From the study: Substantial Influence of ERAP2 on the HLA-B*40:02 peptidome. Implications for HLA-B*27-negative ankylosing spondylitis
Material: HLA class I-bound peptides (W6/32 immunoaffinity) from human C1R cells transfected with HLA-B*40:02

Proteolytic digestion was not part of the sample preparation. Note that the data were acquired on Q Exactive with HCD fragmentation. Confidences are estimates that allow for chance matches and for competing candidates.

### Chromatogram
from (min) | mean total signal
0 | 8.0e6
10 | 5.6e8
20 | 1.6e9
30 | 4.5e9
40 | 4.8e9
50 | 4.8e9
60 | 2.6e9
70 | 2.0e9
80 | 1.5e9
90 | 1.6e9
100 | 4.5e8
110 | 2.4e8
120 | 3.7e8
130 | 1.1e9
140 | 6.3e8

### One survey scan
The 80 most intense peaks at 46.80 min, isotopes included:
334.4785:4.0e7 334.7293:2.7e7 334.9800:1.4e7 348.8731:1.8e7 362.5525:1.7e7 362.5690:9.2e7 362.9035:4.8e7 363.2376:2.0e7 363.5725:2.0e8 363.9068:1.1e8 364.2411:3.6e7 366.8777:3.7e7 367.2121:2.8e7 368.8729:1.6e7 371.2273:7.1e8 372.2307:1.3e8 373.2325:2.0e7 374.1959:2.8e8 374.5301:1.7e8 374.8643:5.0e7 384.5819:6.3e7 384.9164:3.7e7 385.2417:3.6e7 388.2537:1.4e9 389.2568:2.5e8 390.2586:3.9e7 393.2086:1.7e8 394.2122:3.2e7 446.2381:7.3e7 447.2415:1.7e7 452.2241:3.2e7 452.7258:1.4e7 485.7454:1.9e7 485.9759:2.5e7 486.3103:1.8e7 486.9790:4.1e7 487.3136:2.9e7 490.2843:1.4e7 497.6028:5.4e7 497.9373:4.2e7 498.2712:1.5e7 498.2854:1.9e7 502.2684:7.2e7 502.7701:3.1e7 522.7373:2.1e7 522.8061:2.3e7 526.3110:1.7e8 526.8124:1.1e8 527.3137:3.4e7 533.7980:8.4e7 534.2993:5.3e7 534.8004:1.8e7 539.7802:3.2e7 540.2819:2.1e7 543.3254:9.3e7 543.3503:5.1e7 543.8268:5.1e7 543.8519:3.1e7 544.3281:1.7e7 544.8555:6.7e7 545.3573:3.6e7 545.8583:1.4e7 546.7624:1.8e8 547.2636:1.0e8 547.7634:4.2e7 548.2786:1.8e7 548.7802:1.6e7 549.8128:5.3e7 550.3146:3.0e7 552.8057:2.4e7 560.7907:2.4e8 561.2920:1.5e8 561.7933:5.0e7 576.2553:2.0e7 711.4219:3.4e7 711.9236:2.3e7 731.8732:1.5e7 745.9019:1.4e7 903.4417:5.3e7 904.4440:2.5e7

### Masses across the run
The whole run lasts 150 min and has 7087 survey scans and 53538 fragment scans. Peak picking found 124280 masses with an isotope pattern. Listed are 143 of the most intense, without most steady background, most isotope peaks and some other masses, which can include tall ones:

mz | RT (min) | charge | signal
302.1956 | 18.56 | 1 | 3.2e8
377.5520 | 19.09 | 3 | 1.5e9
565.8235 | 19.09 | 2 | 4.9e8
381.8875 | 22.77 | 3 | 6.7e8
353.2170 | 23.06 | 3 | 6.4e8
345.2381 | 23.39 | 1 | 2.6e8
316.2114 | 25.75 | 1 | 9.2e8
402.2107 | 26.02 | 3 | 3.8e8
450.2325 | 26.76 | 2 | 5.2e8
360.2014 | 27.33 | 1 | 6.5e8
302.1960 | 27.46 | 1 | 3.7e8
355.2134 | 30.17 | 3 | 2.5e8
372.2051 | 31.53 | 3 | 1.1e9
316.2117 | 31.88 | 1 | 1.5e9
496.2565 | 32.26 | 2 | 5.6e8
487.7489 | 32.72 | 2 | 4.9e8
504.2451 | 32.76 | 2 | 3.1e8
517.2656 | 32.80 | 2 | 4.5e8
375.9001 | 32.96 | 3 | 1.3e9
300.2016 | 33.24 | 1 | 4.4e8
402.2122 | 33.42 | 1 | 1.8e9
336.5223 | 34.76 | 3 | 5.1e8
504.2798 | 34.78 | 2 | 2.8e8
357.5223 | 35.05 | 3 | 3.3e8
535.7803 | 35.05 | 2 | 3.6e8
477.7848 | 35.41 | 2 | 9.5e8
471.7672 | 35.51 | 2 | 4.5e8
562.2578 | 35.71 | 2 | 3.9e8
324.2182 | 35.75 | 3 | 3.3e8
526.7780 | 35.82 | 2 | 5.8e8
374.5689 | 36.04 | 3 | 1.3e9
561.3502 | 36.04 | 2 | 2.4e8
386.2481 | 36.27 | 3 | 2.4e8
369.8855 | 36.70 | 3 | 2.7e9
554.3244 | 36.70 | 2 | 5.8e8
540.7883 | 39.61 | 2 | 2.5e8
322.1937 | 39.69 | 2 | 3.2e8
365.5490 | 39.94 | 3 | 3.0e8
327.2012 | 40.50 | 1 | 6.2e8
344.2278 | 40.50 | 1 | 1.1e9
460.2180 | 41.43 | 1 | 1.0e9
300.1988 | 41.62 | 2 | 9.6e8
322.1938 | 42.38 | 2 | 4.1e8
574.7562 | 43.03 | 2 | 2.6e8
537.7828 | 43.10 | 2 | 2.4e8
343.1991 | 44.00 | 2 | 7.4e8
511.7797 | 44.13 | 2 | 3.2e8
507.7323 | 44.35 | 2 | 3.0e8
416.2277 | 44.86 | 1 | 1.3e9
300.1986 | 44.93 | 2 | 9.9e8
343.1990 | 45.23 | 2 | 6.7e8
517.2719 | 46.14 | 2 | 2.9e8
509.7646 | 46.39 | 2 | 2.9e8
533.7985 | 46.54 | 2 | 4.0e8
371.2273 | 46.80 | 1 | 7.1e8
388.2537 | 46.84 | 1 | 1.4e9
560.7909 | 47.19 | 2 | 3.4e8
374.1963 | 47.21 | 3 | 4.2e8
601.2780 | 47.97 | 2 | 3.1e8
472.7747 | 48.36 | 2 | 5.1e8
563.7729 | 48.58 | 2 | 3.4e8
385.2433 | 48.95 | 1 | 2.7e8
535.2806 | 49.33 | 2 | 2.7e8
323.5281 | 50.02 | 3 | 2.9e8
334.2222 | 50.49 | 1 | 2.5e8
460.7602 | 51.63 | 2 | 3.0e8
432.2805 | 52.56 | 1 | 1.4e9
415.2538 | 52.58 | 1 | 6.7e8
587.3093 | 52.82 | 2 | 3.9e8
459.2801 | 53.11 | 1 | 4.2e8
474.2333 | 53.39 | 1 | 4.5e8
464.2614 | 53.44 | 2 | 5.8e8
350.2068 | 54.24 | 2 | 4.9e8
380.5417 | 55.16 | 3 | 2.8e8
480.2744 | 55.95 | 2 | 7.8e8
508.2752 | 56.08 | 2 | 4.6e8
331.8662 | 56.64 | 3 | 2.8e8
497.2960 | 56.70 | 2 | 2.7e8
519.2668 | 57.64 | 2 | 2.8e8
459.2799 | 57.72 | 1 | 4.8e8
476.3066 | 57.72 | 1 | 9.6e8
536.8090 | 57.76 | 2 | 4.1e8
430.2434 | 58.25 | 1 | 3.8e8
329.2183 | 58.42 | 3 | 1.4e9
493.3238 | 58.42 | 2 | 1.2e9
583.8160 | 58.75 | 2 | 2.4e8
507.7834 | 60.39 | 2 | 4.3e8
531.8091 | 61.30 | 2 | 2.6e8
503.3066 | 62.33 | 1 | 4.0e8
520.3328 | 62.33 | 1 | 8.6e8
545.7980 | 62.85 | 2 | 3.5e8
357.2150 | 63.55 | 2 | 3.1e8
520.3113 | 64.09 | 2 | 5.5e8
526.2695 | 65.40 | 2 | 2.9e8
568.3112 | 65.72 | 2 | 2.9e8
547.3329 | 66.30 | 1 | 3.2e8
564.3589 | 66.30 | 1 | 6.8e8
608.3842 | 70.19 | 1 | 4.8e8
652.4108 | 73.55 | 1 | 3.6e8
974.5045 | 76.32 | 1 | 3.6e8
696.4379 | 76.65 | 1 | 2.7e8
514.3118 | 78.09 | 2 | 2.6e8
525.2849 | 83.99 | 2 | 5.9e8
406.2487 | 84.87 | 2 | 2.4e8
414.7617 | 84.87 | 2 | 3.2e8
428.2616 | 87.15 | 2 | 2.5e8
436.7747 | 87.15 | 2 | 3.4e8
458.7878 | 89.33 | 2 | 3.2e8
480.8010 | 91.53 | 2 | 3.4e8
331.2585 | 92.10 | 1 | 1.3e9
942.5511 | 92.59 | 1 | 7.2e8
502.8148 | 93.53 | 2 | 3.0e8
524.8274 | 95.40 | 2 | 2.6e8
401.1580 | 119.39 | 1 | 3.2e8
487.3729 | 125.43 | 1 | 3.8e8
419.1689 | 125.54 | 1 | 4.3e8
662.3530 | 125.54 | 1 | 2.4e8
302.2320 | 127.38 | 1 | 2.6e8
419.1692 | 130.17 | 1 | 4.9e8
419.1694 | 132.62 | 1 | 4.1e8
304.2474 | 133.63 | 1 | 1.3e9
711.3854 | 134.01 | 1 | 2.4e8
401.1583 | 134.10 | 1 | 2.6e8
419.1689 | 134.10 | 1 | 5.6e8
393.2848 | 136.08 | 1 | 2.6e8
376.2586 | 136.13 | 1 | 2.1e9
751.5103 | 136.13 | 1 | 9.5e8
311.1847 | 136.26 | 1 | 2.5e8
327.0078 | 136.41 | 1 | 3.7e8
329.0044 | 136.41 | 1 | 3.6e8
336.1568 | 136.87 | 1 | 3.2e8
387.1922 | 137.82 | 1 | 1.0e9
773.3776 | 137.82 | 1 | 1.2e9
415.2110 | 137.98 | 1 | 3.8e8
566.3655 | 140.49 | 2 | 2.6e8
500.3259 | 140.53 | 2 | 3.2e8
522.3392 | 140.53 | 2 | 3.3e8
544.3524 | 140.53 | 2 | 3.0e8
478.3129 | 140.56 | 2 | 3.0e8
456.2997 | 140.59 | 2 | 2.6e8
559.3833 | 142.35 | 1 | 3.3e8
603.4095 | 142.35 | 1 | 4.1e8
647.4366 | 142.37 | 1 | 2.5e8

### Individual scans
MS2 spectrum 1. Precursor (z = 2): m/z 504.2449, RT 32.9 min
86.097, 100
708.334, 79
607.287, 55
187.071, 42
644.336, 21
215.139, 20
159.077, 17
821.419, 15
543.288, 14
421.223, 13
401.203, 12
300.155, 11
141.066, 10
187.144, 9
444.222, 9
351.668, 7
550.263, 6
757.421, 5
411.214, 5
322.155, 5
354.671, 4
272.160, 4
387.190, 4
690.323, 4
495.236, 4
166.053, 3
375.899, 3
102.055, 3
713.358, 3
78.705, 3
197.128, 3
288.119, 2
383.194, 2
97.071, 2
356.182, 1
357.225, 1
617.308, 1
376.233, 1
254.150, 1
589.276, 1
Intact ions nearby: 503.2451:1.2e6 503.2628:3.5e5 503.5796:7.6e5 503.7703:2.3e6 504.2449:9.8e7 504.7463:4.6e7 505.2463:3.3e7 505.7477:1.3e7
Match: GEITGEVRM[+15.9949] (moderate); else GELTGEVRM[+15.9949] (very low)
The sequence fits with Ile and with Leu.
Protein: Filamin-A (FLNA, P21333) (or a close relative)
Matched peaks under the best match:
86.097, 100 <immonium L/I>
708.334, 79 <y6>
607.287, 55 <y5>
187.071, 42 <b2>
644.336, 21 <y6-CH4SO>
215.139, 20 <IT internal>
159.077, 17 <a2>
821.419, 15 <y7>
543.288, 14 <y5-CH4SO>
421.223, 13 <y3>
401.203, 12 <b4>
300.155, 11 <b3>
141.066, 10 <n/a>
187.144, 9 <IT-CO internal>
444.222, 9 <n/a>
351.668, 7 <n/a>
550.263, 6 <y4>
757.421, 5 <y7-CH4SO>
411.214, 5 <y7²⁺>
322.155, 5 <y2>
354.671, 4 <y6²⁺>
272.160, 4 <a3>
387.190, 4 <TGEV internal>
690.323, 4 <y6-H2O>
495.236, 4 <prec-H2O²⁺>
166.053, 3 <y1>
375.899, 3 <n/a>
102.055, 3 <immonium E>
713.358, 3 <n/a>
78.705, 3 <n/a>
197.128, 3 <IT-H2O internal>
288.119, 2 <TGE internal>
383.194, 2 <b4-H2O>
97.071, 2 <n/a>
356.182, 1 <n/a>
357.225, 1 <y3-CH4SO>
617.308, 1 <n/a>
376.233, 1 <n/a>
254.150, 1 <n/a>
589.276, 1 <y5-H2O>

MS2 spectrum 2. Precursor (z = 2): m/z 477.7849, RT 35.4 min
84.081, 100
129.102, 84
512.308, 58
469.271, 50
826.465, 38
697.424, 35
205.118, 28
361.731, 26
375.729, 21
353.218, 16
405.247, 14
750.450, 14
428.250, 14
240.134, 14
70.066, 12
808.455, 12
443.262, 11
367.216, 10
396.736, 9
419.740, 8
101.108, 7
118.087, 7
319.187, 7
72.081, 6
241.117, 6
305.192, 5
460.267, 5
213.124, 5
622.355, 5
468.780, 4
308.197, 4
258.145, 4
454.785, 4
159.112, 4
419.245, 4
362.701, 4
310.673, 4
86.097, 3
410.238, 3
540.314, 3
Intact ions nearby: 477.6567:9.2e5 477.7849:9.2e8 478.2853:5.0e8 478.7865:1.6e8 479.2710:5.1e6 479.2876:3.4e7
Match: KEGKPPISV (very high)
Protein: AP-1 complex subunit mu-1 (AP1M1, Q9BXS5)
Matched peaks:
84.081, 100 <immonium K-NH3>
129.102, 84 <n/a>
512.308, 58 <y5>
469.271, 50 <prec-NH3²⁺>
826.465, 38 <y8>
697.424, 35 <y7>
205.118, 28 <y2>
361.731, 26 <n/a>
375.729, 21 <b7²⁺>
353.218, 16 <n/a>
405.247, 14 <n/a>
750.450, 14 <b7>
428.250, 14 <n/a>
240.134, 14 <b2-H2O>
70.066, 12 <immonium P>
808.455, 12 <y8-H2O>
443.262, 11 <b4>
367.216, 10 <b7-NH3²⁺>
396.736, 9 <n/a>
419.740, 8 <n/a>
101.108, 7 <a1>
118.087, 7 <y1>
319.187, 7 <b6²⁺>
72.081, 6 <immonium V>
241.117, 6 <b2-NH3>
305.192, 5 <n/a>
460.267, 5 <n/a>
213.124, 5 <n/a>
622.355, 5 <n/a>
468.780, 4 <prec-H2O²⁺>
308.197, 4 <PPI internal>
258.145, 4 <b2>
454.785, 4 <n/a>
159.112, 4 <n/a>
419.245, 4 <b8²⁺>
362.701, 4 <n/a>
310.673, 4 <b6-NH3²⁺>
86.097, 3 <immonium L/I>
410.238, 3 <b8-H2O²⁺>
540.314, 3 <b5>

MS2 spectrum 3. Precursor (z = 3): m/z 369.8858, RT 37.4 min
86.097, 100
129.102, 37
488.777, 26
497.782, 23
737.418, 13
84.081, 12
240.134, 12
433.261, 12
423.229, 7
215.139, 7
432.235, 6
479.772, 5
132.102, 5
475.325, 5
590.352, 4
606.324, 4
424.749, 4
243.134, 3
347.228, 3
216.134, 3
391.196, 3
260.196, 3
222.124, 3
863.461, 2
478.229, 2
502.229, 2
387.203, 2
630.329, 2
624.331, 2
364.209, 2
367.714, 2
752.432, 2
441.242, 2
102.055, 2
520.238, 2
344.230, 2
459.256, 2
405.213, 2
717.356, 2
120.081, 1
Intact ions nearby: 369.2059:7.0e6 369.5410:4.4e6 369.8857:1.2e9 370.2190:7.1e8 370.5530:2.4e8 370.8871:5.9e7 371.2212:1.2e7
Match: IEKFDKSKL (very high)
Protein: Thymosin beta-4 (TMSB4X, P62328) (or a close relative)
Matched peaks:
86.097, 100 <immonium L/I>
129.102, 37 <n/a>
488.777, 26 <b8²⁺>
497.782, 23 <y8²⁺>
737.418, 13 <y6>
84.081, 12 <immonium K-NH3>
240.134, 12 <n/a>
433.261, 12 <y7²⁺>
423.229, 7 <n/a>
215.139, 7 <a2>
432.235, 6 <n/a>
479.772, 5 <b8-H2O²⁺>
132.102, 5 <y1>
475.325, 5 <y4>
590.352, 4 <y5>
606.324, 4 <n/a>
424.749, 4 <y7-NH3²⁺>
243.134, 3 <b2>
347.228, 3 <y3>
216.134, 3 <KS internal>
391.196, 3 <KFD internal>
260.196, 3 <y2>
222.124, 3 <n/a>
863.461, 2 <n/a>
478.229, 2 <FDKS internal>
502.229, 2 <n/a>
387.203, 2 <EKF-H2O internal>
630.329, 2 <n/a>
624.331, 2 <n/a>
364.209, 2 <prec-NH3³⁺>
367.714, 2 <n/a>
752.432, 2 <n/a>
441.242, 2 <n/a>
102.055, 2 <immonium E>
520.238, 2 <EKFD internal>
344.230, 2 <KSK internal>
459.256, 2 <DKSK internal>
405.213, 2 <EKF internal>
717.356, 2 <n/a>
120.081, 1 <immonium F>

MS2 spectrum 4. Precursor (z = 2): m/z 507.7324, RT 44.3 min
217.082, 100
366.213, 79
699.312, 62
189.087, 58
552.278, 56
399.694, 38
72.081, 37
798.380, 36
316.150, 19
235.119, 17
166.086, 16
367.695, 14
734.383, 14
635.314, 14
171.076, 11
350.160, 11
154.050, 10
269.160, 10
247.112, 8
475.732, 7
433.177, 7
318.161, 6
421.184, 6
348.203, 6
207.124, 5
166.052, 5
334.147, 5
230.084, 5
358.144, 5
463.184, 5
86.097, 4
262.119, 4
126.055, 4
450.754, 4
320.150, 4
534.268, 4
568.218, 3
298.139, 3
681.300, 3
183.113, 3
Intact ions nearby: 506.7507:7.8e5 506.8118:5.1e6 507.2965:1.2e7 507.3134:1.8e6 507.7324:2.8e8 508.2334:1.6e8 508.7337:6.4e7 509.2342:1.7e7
Match: SEVM[+15.9949]GEPHL (very high)
Protein: Proteasome maturation protein (POMP, Q9Y244)
Matched peaks:
217.082, 100 <b2>
366.213, 79 <y3>
699.312, 62 <y6>
189.087, 58 <a2>
552.278, 56 <y5>
399.694, 38 <y7²⁺>
72.081, 37 <immonium V>
798.380, 36 <y7>
316.150, 19 <b3>
235.119, 17 <PH internal>
166.086, 16 <n/a>
367.695, 14 <y7-CH4SO²⁺>
734.383, 14 <y7-CH4SO>
635.314, 14 <y6-CH4SO>
171.076, 11 <n/a>
350.160, 11 <y6²⁺>
154.050, 10 <n/a>
269.160, 10 <y2>
247.112, 8 <VM[+15.9949] internal>
475.732, 7 <prec-CH4SO²⁺>
433.177, 7 <b8-H2O²⁺>
318.161, 6 <y6-CH4SO²⁺>
421.184, 6 <GEPH internal>
348.203, 6 <y3-H2O>
207.124, 5 <PH-CO internal>
166.052, 5 <n/a>
334.147, 5 <n/a>
230.084, 5 <n/a>
358.144, 5 <n/a>
463.184, 5 <b4>
86.097, 4 <immonium L/I>
262.119, 4 <n/a>
126.055, 4 <n/a>
450.754, 4 <n/a>
320.150, 4 <n/a>
534.268, 4 <y5-H2O>
568.218, 3 <n/a>
298.139, 3 <b3-H2O>
681.300, 3 <y6-H2O>
183.113, 3 <n/a>

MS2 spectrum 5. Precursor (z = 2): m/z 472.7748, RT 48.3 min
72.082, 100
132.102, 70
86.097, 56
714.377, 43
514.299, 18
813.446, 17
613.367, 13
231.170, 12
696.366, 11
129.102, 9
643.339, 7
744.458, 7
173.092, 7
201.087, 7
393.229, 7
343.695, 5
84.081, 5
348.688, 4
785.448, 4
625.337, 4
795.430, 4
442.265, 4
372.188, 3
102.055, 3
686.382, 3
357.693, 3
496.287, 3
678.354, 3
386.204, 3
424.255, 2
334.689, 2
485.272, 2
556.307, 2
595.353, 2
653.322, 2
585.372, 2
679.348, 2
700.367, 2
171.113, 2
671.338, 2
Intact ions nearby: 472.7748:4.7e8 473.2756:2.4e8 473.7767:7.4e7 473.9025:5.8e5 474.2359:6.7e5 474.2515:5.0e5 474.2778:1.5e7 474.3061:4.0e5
Match: AEKLGGSAVI (very high)
Protein: Cofilin-1 (CFL1, P23528)
Matched peaks:
72.082, 100 <immonium V>
132.102, 70 <y1>
86.097, 56 <immonium L/I>
714.377, 43 <b8>
514.299, 18 <n/a>
813.446, 17 <b9>
613.367, 13 <n/a>
231.170, 12 <y2>
696.366, 11 <b8-H2O>
129.102, 9 <n/a>
643.339, 7 <b7>
744.458, 7 <y8>
173.092, 7 <a2>
201.087, 7 <b2>
393.229, 7 <n/a>
343.695, 5 <n/a>
84.081, 5 <immonium K-NH3>
348.688, 4 <b8-H2O²⁺>
785.448, 4 <a9>
625.337, 4 <b7-H2O>
795.430, 4 <b9-H2O>
442.265, 4 <b4>
372.188, 3 <n/a>
102.055, 3 <immonium E>
686.382, 3 <a8>
357.693, 3 <b8²⁺>
496.287, 3 <n/a>
678.354, 3 <n/a>
386.204, 3 <n/a>
424.255, 2 <b4-H2O>
334.689, 2 <n/a>
485.272, 2 <y6-H2O>
556.307, 2 <b6>
595.353, 2 <n/a>
653.322, 2 <n/a>
585.372, 2 <n/a>
679.348, 2 <n/a>
700.367, 2 <n/a>
171.113, 2 <LG internal>
671.338, 2 <n/a>

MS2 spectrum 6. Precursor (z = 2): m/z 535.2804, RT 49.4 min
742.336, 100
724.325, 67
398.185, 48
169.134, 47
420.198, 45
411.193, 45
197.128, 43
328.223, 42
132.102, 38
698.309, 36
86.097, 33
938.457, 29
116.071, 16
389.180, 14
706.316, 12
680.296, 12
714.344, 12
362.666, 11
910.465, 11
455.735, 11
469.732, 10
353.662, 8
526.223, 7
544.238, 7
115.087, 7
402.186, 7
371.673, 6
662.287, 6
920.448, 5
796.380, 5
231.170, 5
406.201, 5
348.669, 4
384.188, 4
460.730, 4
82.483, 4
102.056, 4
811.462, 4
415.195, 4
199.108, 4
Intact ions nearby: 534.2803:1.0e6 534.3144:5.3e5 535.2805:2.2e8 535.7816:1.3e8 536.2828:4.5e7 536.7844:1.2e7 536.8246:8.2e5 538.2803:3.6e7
Match: EEREPTPVL (very high)
Protein: Lamina-associated polypeptide 2, isoform alpha (TMPO, P42166)
Matched peaks:
742.336, 100 <b6>
724.325, 67 <b6-H2O>
398.185, 48 <n/a>
169.134, 47 <PV-CO internal>
420.198, 45 <b7²⁺>
411.193, 45 <b7-H2O²⁺>
197.128, 43 <PV internal>
328.223, 42 <y3>
132.102, 38 <y1>
698.309, 36 <n/a>
86.097, 33 <immonium L/I>
938.457, 29 <b8>
116.071, 16 <n/a>
389.180, 14 <n/a>
706.316, 12 <n/a>
680.296, 12 <n/a>
714.344, 12 <a6>
362.666, 11 <b6-H2O²⁺>
910.465, 11 <a8>
455.735, 11 <n/a>
469.732, 10 <b8²⁺>
353.662, 8 <n/a>
526.223, 7 <b4-H2O>
544.238, 7 <b4>
115.087, 7 <n/a>
402.186, 7 <n/a>
371.673, 6 <b6²⁺>
662.287, 6 <n/a>
920.448, 5 <b8-H2O>
796.380, 5 <n/a>
231.170, 5 <y2>
406.201, 5 <n/a>
348.669, 4 <n/a>
384.188, 4 <n/a>
460.730, 4 <b8-H2O²⁺>
82.483, 4 <n/a>
102.056, 4 <a1>
811.462, 4 <y7>
415.195, 4 <b3>
199.108, 4 <PT internal>

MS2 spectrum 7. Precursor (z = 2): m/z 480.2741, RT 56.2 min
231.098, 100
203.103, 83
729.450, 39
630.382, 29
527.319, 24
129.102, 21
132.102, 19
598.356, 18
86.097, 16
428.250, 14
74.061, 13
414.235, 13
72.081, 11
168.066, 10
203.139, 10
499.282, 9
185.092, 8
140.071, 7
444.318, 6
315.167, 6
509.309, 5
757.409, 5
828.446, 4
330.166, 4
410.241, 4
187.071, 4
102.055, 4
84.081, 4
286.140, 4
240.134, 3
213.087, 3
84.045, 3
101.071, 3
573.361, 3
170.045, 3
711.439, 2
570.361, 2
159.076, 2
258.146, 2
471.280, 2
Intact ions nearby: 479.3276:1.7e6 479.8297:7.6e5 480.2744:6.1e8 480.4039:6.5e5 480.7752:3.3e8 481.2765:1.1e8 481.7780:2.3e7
Match: TEVGEKIAL (very high)
Protein: Eukaryotic translation initiation factor 2 subunit 3 (EIF2S3, P41091) (or a close relative)
Matched peaks:
231.098, 100 <b2>
203.103, 83 <a2>
729.450, 39 <y7>
630.382, 29 <y6>
527.319, 24 <n/a>
129.102, 21 <n/a>
132.102, 19 <y1>
598.356, 18 <n/a>
86.097, 16 <immonium L/I>
428.250, 14 <GEKI internal>
74.061, 13 <a1>
414.235, 13 <VGEK internal>
72.081, 11 <immonium V>
168.066, 10 <n/a>
203.139, 10 <y2>
499.282, 9 <n/a>
185.092, 8 <n/a>
140.071, 7 <n/a>
444.318, 6 <y4>
315.167, 6 <GEK internal>
509.309, 5 <n/a>
757.409, 5 <b7>
828.446, 4 <b8>
330.166, 4 <b3>
410.241, 4 <n/a>
187.071, 4 <GE internal>
102.055, 4 <immonium E>
84.081, 4 <immonium K-NH3>
286.140, 4 <EVG internal>
240.134, 3 <EK-H2O internal>
213.087, 3 <b2-H2O>
84.045, 3 <immonium E-H2O>
101.071, 3 <n/a>
573.361, 3 <y5>
170.045, 3 <n/a>
711.439, 2 <y7-H2O>
570.361, 2 <n/a>
159.076, 2 <GE-CO internal>
258.146, 2 <EK internal>
471.280, 2 <n/a>

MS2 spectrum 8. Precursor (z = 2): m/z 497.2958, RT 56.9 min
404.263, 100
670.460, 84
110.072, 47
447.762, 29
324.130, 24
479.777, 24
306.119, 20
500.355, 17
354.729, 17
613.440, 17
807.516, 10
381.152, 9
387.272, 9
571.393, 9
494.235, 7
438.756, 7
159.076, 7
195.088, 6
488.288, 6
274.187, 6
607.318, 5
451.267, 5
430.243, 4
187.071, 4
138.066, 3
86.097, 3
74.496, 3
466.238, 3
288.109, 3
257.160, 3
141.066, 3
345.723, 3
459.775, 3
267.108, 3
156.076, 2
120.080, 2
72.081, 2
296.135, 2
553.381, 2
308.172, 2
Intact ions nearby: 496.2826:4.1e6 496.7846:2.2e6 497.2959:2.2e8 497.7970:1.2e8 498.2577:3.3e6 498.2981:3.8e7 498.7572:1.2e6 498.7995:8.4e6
Match: GEHGLIIRV (very high)
Protein: Nardilysin (NRDC, O43847)
Matched peaks:
404.263, 100 <y7²⁺>
670.460, 84 <y6>
110.072, 47 <immonium H>
447.762, 29 <n/a>
324.130, 24 <b3>
479.777, 24 <n/a>
306.119, 20 <b3-H2O>
500.355, 17 <y4>
354.729, 17 <n/a>
613.440, 17 <y5>
807.516, 10 <y7>
381.152, 9 <b4>
387.272, 9 <y3>
571.393, 9 <n/a>
494.235, 7 <b5>
438.756, 7 <b8²⁺>
159.076, 7 <a2>
195.088, 6 <HG internal>
488.288, 6 <prec-H2O²⁺>
274.187, 6 <y2>
607.318, 5 <b6>
451.267, 5 <n/a>
430.243, 4 <b8-NH3²⁺>
187.071, 4 <b2>
138.066, 3 <n/a>
86.097, 3 <immonium L/I>
74.496, 3 <n/a>
466.238, 3 <a5>
288.109, 3 <n/a>
257.160, 3 <y2-NH3>
141.066, 3 <n/a>
345.723, 3 <n/a>
459.775, 3 <y8-H2O²⁺>
267.108, 3 <EH internal>
156.076, 2 <n/a>
120.080, 2 <n/a>
72.081, 2 <immonium V>
296.135, 2 <a3>
553.381, 2 <n/a>
308.172, 2 <HGL internal>

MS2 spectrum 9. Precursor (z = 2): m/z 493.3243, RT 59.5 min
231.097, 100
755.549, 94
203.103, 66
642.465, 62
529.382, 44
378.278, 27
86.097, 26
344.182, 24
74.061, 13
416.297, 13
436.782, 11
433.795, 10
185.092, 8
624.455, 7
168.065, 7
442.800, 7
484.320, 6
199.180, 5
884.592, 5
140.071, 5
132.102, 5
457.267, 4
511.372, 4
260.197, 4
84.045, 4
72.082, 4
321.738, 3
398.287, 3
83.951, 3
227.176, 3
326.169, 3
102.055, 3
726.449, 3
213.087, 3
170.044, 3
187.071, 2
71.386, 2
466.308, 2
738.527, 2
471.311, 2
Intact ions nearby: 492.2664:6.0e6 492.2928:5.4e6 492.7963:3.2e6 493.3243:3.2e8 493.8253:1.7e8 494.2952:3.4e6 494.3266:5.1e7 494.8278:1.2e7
Match: TELLIRKL (very high)
Protein: Histone H3.2 (H3C15, Q71DI3) (or a close relative)
Matched peaks:
231.097, 100 <b2>
755.549, 94 <y6>
203.103, 66 <a2>
642.465, 62 <y5>
529.382, 44 <y4>
378.278, 27 <y6²⁺>
86.097, 26 <immonium L/I>
344.182, 24 <b3>
74.061, 13 <a1>
416.297, 13 <y3>
436.782, 11 <n/a>
433.795, 10 <y7-H2O²⁺>
185.092, 8 <n/a>
624.455, 7 <n/a>
168.065, 7 <n/a>
442.800, 7 <y7²⁺>
484.320, 6 <prec-H2O²⁺>
199.180, 5 <LL-CO internal>
884.592, 5 <y7>
140.071, 5 <n/a>
132.102, 5 <y1>
457.267, 4 <b4>
511.372, 4 <y4-H2O>
260.197, 4 <y2>
84.045, 4 <immonium E-H2O>
72.082, 4 <n/a>
321.738, 3 <y5²⁺>
398.287, 3 <y3-H2O>
83.951, 3 <n/a>
227.176, 3 <LL internal>
326.169, 3 <b3-H2O>
102.055, 3 <immonium E>
726.449, 3 <b6>
213.087, 3 <b2-H2O>
170.044, 3 <n/a>
187.071, 2 <n/a>
71.386, 2 <n/a>
466.308, 2 <n/a>
738.527, 2 <y6-NH3>
471.311, 2 <n/a>

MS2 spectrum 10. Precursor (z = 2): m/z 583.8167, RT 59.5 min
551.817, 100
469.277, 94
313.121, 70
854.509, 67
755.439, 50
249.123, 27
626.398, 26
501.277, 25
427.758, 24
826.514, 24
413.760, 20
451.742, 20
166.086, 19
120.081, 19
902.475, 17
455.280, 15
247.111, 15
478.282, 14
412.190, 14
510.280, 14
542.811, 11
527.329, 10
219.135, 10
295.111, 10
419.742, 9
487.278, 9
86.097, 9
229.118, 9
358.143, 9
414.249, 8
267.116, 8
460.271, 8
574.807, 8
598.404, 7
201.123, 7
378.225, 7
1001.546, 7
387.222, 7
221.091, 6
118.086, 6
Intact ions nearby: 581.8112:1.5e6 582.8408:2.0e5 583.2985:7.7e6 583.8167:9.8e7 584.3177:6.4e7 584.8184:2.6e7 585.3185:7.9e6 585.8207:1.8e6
Match: REKIVEVM[+15.9949]F (very high)
Protein: Actin-related protein 2 (ACTR2, P61160)
Matched peaks:
551.817, 100 <prec-CH4SO²⁺>
469.277, 94 <n/a>
313.121, 70 <y2>
854.509, 67 <b7>
755.439, 50 <b6>
249.123, 27 <y2-CH4SO>
626.398, 26 <b5>
501.277, 25 <b8²⁺>
427.758, 24 <b7²⁺>
826.514, 24 <a7>
413.760, 20 <n/a>
451.742, 20 <n/a>
166.086, 19 <y1>
120.081, 19 <immonium F>
902.475, 17 <n/a>
455.280, 15 <n/a>
247.111, 15 <VM[+15.9949] internal>
478.282, 14 <n/a>
412.190, 14 <y3>
510.280, 14 <n/a>
542.811, 11 <n/a>
527.329, 10 <b4>
219.135, 10 <n/a>
295.111, 10 <y2-H2O>
419.742, 9 <n/a>
487.278, 9 <n/a>
86.097, 9 <immonium L/I>
229.118, 9 <VE internal>
358.143, 9 <n/a>
414.249, 8 <b3>
267.116, 8 <n/a>
460.271, 8 <n/a>
574.807, 8 <prec-H2O²⁺>
598.404, 7 <a5>
201.123, 7 <VE-CO internal>
378.225, 7 <b6²⁺>
1001.546, 7 <b8>
387.222, 7 <n/a>
221.091, 6 <n/a>
118.086, 6 <n/a>

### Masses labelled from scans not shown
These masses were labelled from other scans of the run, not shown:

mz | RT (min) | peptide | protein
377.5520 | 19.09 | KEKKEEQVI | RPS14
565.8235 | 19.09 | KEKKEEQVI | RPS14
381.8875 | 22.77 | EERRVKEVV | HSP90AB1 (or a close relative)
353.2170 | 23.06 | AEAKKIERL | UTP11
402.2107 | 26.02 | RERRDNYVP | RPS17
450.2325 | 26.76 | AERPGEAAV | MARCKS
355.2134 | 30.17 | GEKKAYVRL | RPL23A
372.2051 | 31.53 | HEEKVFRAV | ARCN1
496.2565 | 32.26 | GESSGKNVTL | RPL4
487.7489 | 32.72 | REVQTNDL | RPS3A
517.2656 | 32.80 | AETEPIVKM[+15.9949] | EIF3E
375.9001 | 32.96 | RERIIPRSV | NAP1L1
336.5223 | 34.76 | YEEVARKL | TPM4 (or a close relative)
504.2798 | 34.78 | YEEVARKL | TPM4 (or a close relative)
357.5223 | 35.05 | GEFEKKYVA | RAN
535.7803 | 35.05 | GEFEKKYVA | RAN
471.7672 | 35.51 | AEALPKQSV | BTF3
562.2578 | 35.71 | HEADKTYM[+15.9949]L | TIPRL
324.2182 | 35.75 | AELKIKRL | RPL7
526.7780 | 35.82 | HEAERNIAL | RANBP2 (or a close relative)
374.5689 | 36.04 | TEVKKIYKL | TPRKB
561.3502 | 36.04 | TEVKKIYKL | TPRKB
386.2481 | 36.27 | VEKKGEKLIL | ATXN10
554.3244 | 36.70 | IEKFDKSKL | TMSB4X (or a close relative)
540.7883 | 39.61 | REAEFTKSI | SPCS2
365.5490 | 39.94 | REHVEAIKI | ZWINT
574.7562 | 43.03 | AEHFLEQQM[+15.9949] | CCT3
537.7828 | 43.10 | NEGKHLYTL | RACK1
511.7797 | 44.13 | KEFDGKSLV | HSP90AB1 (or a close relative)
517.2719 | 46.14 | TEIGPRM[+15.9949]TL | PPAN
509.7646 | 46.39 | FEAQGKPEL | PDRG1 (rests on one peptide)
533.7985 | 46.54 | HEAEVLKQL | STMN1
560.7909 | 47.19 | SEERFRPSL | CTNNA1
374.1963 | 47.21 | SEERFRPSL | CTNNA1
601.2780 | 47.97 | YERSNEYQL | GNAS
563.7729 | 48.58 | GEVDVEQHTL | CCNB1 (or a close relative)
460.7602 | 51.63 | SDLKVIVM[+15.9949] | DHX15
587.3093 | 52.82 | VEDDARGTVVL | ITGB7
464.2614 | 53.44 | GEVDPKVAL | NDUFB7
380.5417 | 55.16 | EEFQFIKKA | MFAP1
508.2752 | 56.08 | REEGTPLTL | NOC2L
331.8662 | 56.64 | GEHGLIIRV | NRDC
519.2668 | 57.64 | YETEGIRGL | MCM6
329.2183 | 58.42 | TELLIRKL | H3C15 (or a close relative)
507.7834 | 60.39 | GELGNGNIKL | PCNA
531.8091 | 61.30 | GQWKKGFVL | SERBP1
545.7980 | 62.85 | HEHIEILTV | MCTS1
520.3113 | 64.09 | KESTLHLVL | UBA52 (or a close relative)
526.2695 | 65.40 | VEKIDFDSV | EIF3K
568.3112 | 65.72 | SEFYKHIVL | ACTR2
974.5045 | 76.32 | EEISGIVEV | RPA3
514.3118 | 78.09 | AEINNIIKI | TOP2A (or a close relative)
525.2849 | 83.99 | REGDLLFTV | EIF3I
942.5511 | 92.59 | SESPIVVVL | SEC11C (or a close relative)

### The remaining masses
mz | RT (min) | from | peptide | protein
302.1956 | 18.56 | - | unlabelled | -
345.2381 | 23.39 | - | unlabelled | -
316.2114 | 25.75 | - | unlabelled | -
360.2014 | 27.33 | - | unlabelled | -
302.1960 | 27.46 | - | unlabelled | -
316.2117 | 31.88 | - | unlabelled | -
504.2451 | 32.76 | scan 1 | GEITGEVRM[+15.9949] (I or L uncertain) | FLNA (or a close relative)
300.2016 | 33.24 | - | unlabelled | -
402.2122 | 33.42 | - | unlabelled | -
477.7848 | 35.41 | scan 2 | KEGKPPISV | AP1M1
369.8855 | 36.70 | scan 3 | IEKFDKSKL | TMSB4X (or a close relative)
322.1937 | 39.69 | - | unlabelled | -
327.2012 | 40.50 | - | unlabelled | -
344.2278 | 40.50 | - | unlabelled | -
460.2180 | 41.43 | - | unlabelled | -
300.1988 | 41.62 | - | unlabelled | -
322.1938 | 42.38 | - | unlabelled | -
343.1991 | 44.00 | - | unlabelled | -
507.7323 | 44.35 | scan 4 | SEVM[+15.9949]GEPHL | POMP
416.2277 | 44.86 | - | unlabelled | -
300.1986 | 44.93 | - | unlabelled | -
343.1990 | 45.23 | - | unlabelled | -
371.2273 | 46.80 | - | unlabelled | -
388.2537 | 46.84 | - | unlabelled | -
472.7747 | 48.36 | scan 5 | AEKLGGSAVI | CFL1
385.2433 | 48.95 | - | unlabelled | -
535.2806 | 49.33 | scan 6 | EEREPTPVL | TMPO
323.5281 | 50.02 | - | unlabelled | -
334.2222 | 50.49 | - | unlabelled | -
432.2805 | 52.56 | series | probably an ethoxylated polymer, in a series 44.026 Da apart in neutral mass | -
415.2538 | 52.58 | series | probably an ethoxylated polymer, in a series 44.026 Da apart in neutral mass | -
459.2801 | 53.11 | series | probably an ethoxylated polymer, in a series 44.026 Da apart in neutral mass | -
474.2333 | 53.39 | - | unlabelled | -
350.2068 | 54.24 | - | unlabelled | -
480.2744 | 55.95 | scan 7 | TEVGEKIAL | EIF2S3 (or a close relative)
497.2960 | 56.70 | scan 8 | GEHGLIIRV | NRDC
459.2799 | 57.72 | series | probably an ethoxylated polymer, in a series 44.026 Da apart in neutral mass | -
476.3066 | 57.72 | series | probably an ethoxylated polymer, in a series 44.026 Da apart in neutral mass | -
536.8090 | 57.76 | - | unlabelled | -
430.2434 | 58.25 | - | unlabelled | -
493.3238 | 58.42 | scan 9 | TELLIRKL | H3C15 (or a close relative)
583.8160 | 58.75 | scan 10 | REKIVEVM[+15.9949]F | ACTR2
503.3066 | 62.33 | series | probably an ethoxylated polymer, in a series 44.026 Da apart in neutral mass | -
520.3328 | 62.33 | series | probably an ethoxylated polymer, in a series 44.026 Da apart in neutral mass | -
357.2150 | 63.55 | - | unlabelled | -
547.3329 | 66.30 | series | probably an ethoxylated polymer, in a series 44.026 Da apart in neutral mass | -
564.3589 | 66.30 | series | probably an ethoxylated polymer, in a series 44.026 Da apart in neutral mass | -
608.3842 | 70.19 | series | probably an ethoxylated polymer, in a series 44.026 Da apart in neutral mass | -
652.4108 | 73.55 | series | probably an ethoxylated polymer, in a series 44.026 Da apart in neutral mass | -
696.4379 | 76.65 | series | probably an ethoxylated polymer, in a series 44.026 Da apart in neutral mass | -
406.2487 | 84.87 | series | probably an ethoxylated polymer, in a series 44.026 Da apart in neutral mass | -
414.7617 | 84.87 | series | probably an ethoxylated polymer, in a series 44.026 Da apart in neutral mass | -
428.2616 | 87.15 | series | probably an ethoxylated polymer, in a series 44.026 Da apart in neutral mass | -
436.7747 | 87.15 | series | probably an ethoxylated polymer, in a series 44.026 Da apart in neutral mass | -
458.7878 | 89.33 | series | probably an ethoxylated polymer, in a series 44.026 Da apart in neutral mass | -
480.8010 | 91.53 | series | probably an ethoxylated polymer, in a series 44.026 Da apart in neutral mass | -
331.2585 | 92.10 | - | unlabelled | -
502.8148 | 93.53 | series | probably an ethoxylated polymer, in a series 44.026 Da apart in neutral mass | -
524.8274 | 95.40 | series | probably an ethoxylated polymer, in a series 44.026 Da apart in neutral mass | -
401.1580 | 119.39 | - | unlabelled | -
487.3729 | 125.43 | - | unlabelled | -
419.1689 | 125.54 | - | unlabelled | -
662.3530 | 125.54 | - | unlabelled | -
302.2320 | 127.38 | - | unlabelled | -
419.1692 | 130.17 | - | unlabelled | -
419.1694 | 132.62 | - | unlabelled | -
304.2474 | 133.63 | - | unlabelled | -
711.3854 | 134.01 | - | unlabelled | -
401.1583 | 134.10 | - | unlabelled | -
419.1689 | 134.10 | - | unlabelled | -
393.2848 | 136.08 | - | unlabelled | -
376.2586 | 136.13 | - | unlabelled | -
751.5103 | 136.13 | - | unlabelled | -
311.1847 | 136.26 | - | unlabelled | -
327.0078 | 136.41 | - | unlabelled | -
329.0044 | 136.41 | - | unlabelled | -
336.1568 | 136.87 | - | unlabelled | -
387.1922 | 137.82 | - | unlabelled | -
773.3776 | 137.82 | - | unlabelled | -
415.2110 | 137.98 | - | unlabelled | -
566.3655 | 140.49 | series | probably an ethoxylated polymer, in a series 44.026 Da apart in neutral mass | -
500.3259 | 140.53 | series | probably an ethoxylated polymer, in a series 44.026 Da apart in neutral mass | -
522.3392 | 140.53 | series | probably an ethoxylated polymer, in a series 44.026 Da apart in neutral mass | -
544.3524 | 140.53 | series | probably an ethoxylated polymer, in a series 44.026 Da apart in neutral mass | -
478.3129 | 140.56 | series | probably an ethoxylated polymer, in a series 44.026 Da apart in neutral mass | -
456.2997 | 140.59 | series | probably an ethoxylated polymer, in a series 44.026 Da apart in neutral mass | -
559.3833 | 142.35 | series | probably an ethoxylated polymer, in a series 44.026 Da apart in neutral mass | -
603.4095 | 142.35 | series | probably an ethoxylated polymer, in a series 44.026 Da apart in neutral mass | -
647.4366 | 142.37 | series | probably an ethoxylated polymer, in a series 44.026 Da apart in neutral mass | -

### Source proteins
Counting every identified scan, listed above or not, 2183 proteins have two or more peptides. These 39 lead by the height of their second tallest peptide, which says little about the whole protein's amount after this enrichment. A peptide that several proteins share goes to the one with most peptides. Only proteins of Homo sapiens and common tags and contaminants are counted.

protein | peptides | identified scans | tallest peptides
Heat shock protein HSP 90-beta (HSP90AB1, P08238) | 21 | 59 | 6.7e8 3.2e8 1.9e8
Histone-binding protein RBBP4 (RBBP4, Q09028) | 7 | 37 | 7.5e8 3.0e8 2.8e7
Actin-related protein 2 (ACTR2, P61160) | 13 | 52 | 2.9e8 2.4e8 1.2e8
Histone H3.2 (H3C15, Q71DI3) (or a close relative) | 8 | 60 | 1.4e9 2.2e8 1.9e8
Microfibrillar-associated protein 1 (MFAP1, P55081) | 10 | 24 | 2.8e8 1.9e8 6.7e7
Stathmin (STMN1, P16949) | 9 | 29 | 4.0e8 1.8e8 1.1e8
Elongation factor 2 (EEF2, P13639) | 19 | 56 | 2.2e8 1.5e8 1.3e8
Filamin-A (FLNA, P21333) | 19 | 39 | 3.1e8 1.5e8 1.5e8
Importin subunit alpha-1 (KPNA2, P52292) | 8 | 25 | 6.5e8 1.5e8 1.6e7
Proliferating cell nuclear antigen (PCNA, P12004) | 7 | 21 | 4.3e8 1.5e8 1.5e8
Guanine nucleotide-binding protein G(s) subunit alpha isoforms short (GNAS, P63092) | 10 | 29 | 3.1e8 1.4e8 3.6e7
Outer kinetochore KNL1 complex subunit ZWINT (ZWINT, O95229) | 8 | 20 | 3.0e8 1.4e8 6.0e7
Small ribosomal subunit protein uS11 (RPS14, P62263) | 5 | 20 | 1.5e9 1.4e8 1.8e7
Integrin beta-7 (ITGB7, P26010) | 6 | 16 | 3.9e8 1.4e8 2.2e7
Ubiquitin-ribosomal protein eL40 fusion protein (UBA52, P62987) (or a close relative) | 12 | 36 | 5.5e8 1.3e8 1.2e7
Thymosin beta-4 (TMSB4X, P62328) | 7 | 30 | 2.7e9 1.3e8 2.9e7
Nucleolin (NCL, P19338) | 10 | 21 | 2.3e8 1.3e8 1.2e8
GTP-binding nuclear protein Ran (RAN, P62826) | 6 | 19 | 3.6e8 1.2e8 6.5e7
Small ribosomal subunit protein eS1 (RPS3A, P61247) | 7 | 18 | 4.9e8 1.2e8 4.6e7
Mitochondrial import receptor subunit TOM20 homolog (TOMM20, Q15388) | 4 | 15 | 1.1e8 1.1e8 6.8e7
G1/S-specific cyclin-D2 (CCND2, P30279) | 4 | 12 | 2.0e8 1.1e8 2.7e7
Myosin light polypeptide 6 (MYL6, P60660) | 7 | 23 | 1.1e8 1.0e8 5.6e7
Small ribosomal subunit protein eS6 (RPS6, P62753) | 10 | 24 | 2.1e8 9.9e7 8.0e7
Serine/threonine-protein phosphatase 6 catalytic subunit (PPP6C, O00743) | 3 | 10 | 1.2e8 9.9e7 1.8e7
Small ribosomal subunit protein uS3 (RPS3, P23396) | 7 | 21 | 2.3e8 9.7e7 8.8e7
Septin-6 (SEPTIN6, Q14141) | 8 | 22 | 1.8e8 9.5e7 1.4e7
Small ribosomal subunit protein eS21 (RPS21, P63220) | 4 | 13 | 1.7e8 9.3e7 7.4e6
Large ribosomal subunit protein uL23 (RPL23A, P62750) | 4 | 12 | 2.5e8 8.8e7 7.9e6
Vigilin (HDLBP, Q00341) | 11 | 24 | 1.2e8 8.6e7 2.3e7
Dynein axonemal heavy chain 17 (DNAH17, Q9UFH2) | 22 | 45 | 9.0e7 8.2e7 5.4e7
Fructose-bisphosphate aldolase A (ALDOA, P04075) | 7 | 17 | 1.3e8 8.2e7 4.2e7
Poly(rC)-binding protein 1 (PCBP1, Q15365) | 6 | 15 | 9.5e7 8.2e7 1.4e7
Nucleosome assembly protein 1-like 1 (NAP1L1, P55209) | 6 | 18 | 1.3e9 8.1e7 2.3e7
RuvB-like 1 (RUVBL1, Q9Y265) | 6 | 15 | 1.2e8 8.1e7 2.1e7
Importin subunit alpha-4 (KPNA3, O00505) | 3 | 9 | 1.4e8 7.8e7 7.0e6
Cytochrome c oxidase subunit 7C, mitochondrial (COX7C, P15954) | 2 | 12 | 8.7e7 7.7e7
T-complex protein 1 subunit eta (CCT7, Q99832) | 8 | 25 | 2.6e8 7.5e7 1.1e7
Small ribosomal subunit protein eS7 (RPS7, P62081) | 13 | 32 | 1.8e8 7.4e7 5.6e7
ATP-dependent zinc metalloprotease YME1L1 (YME1L1, Q96TA2) | 8 | 29 | 1.3e8 7.2e7 3.4e7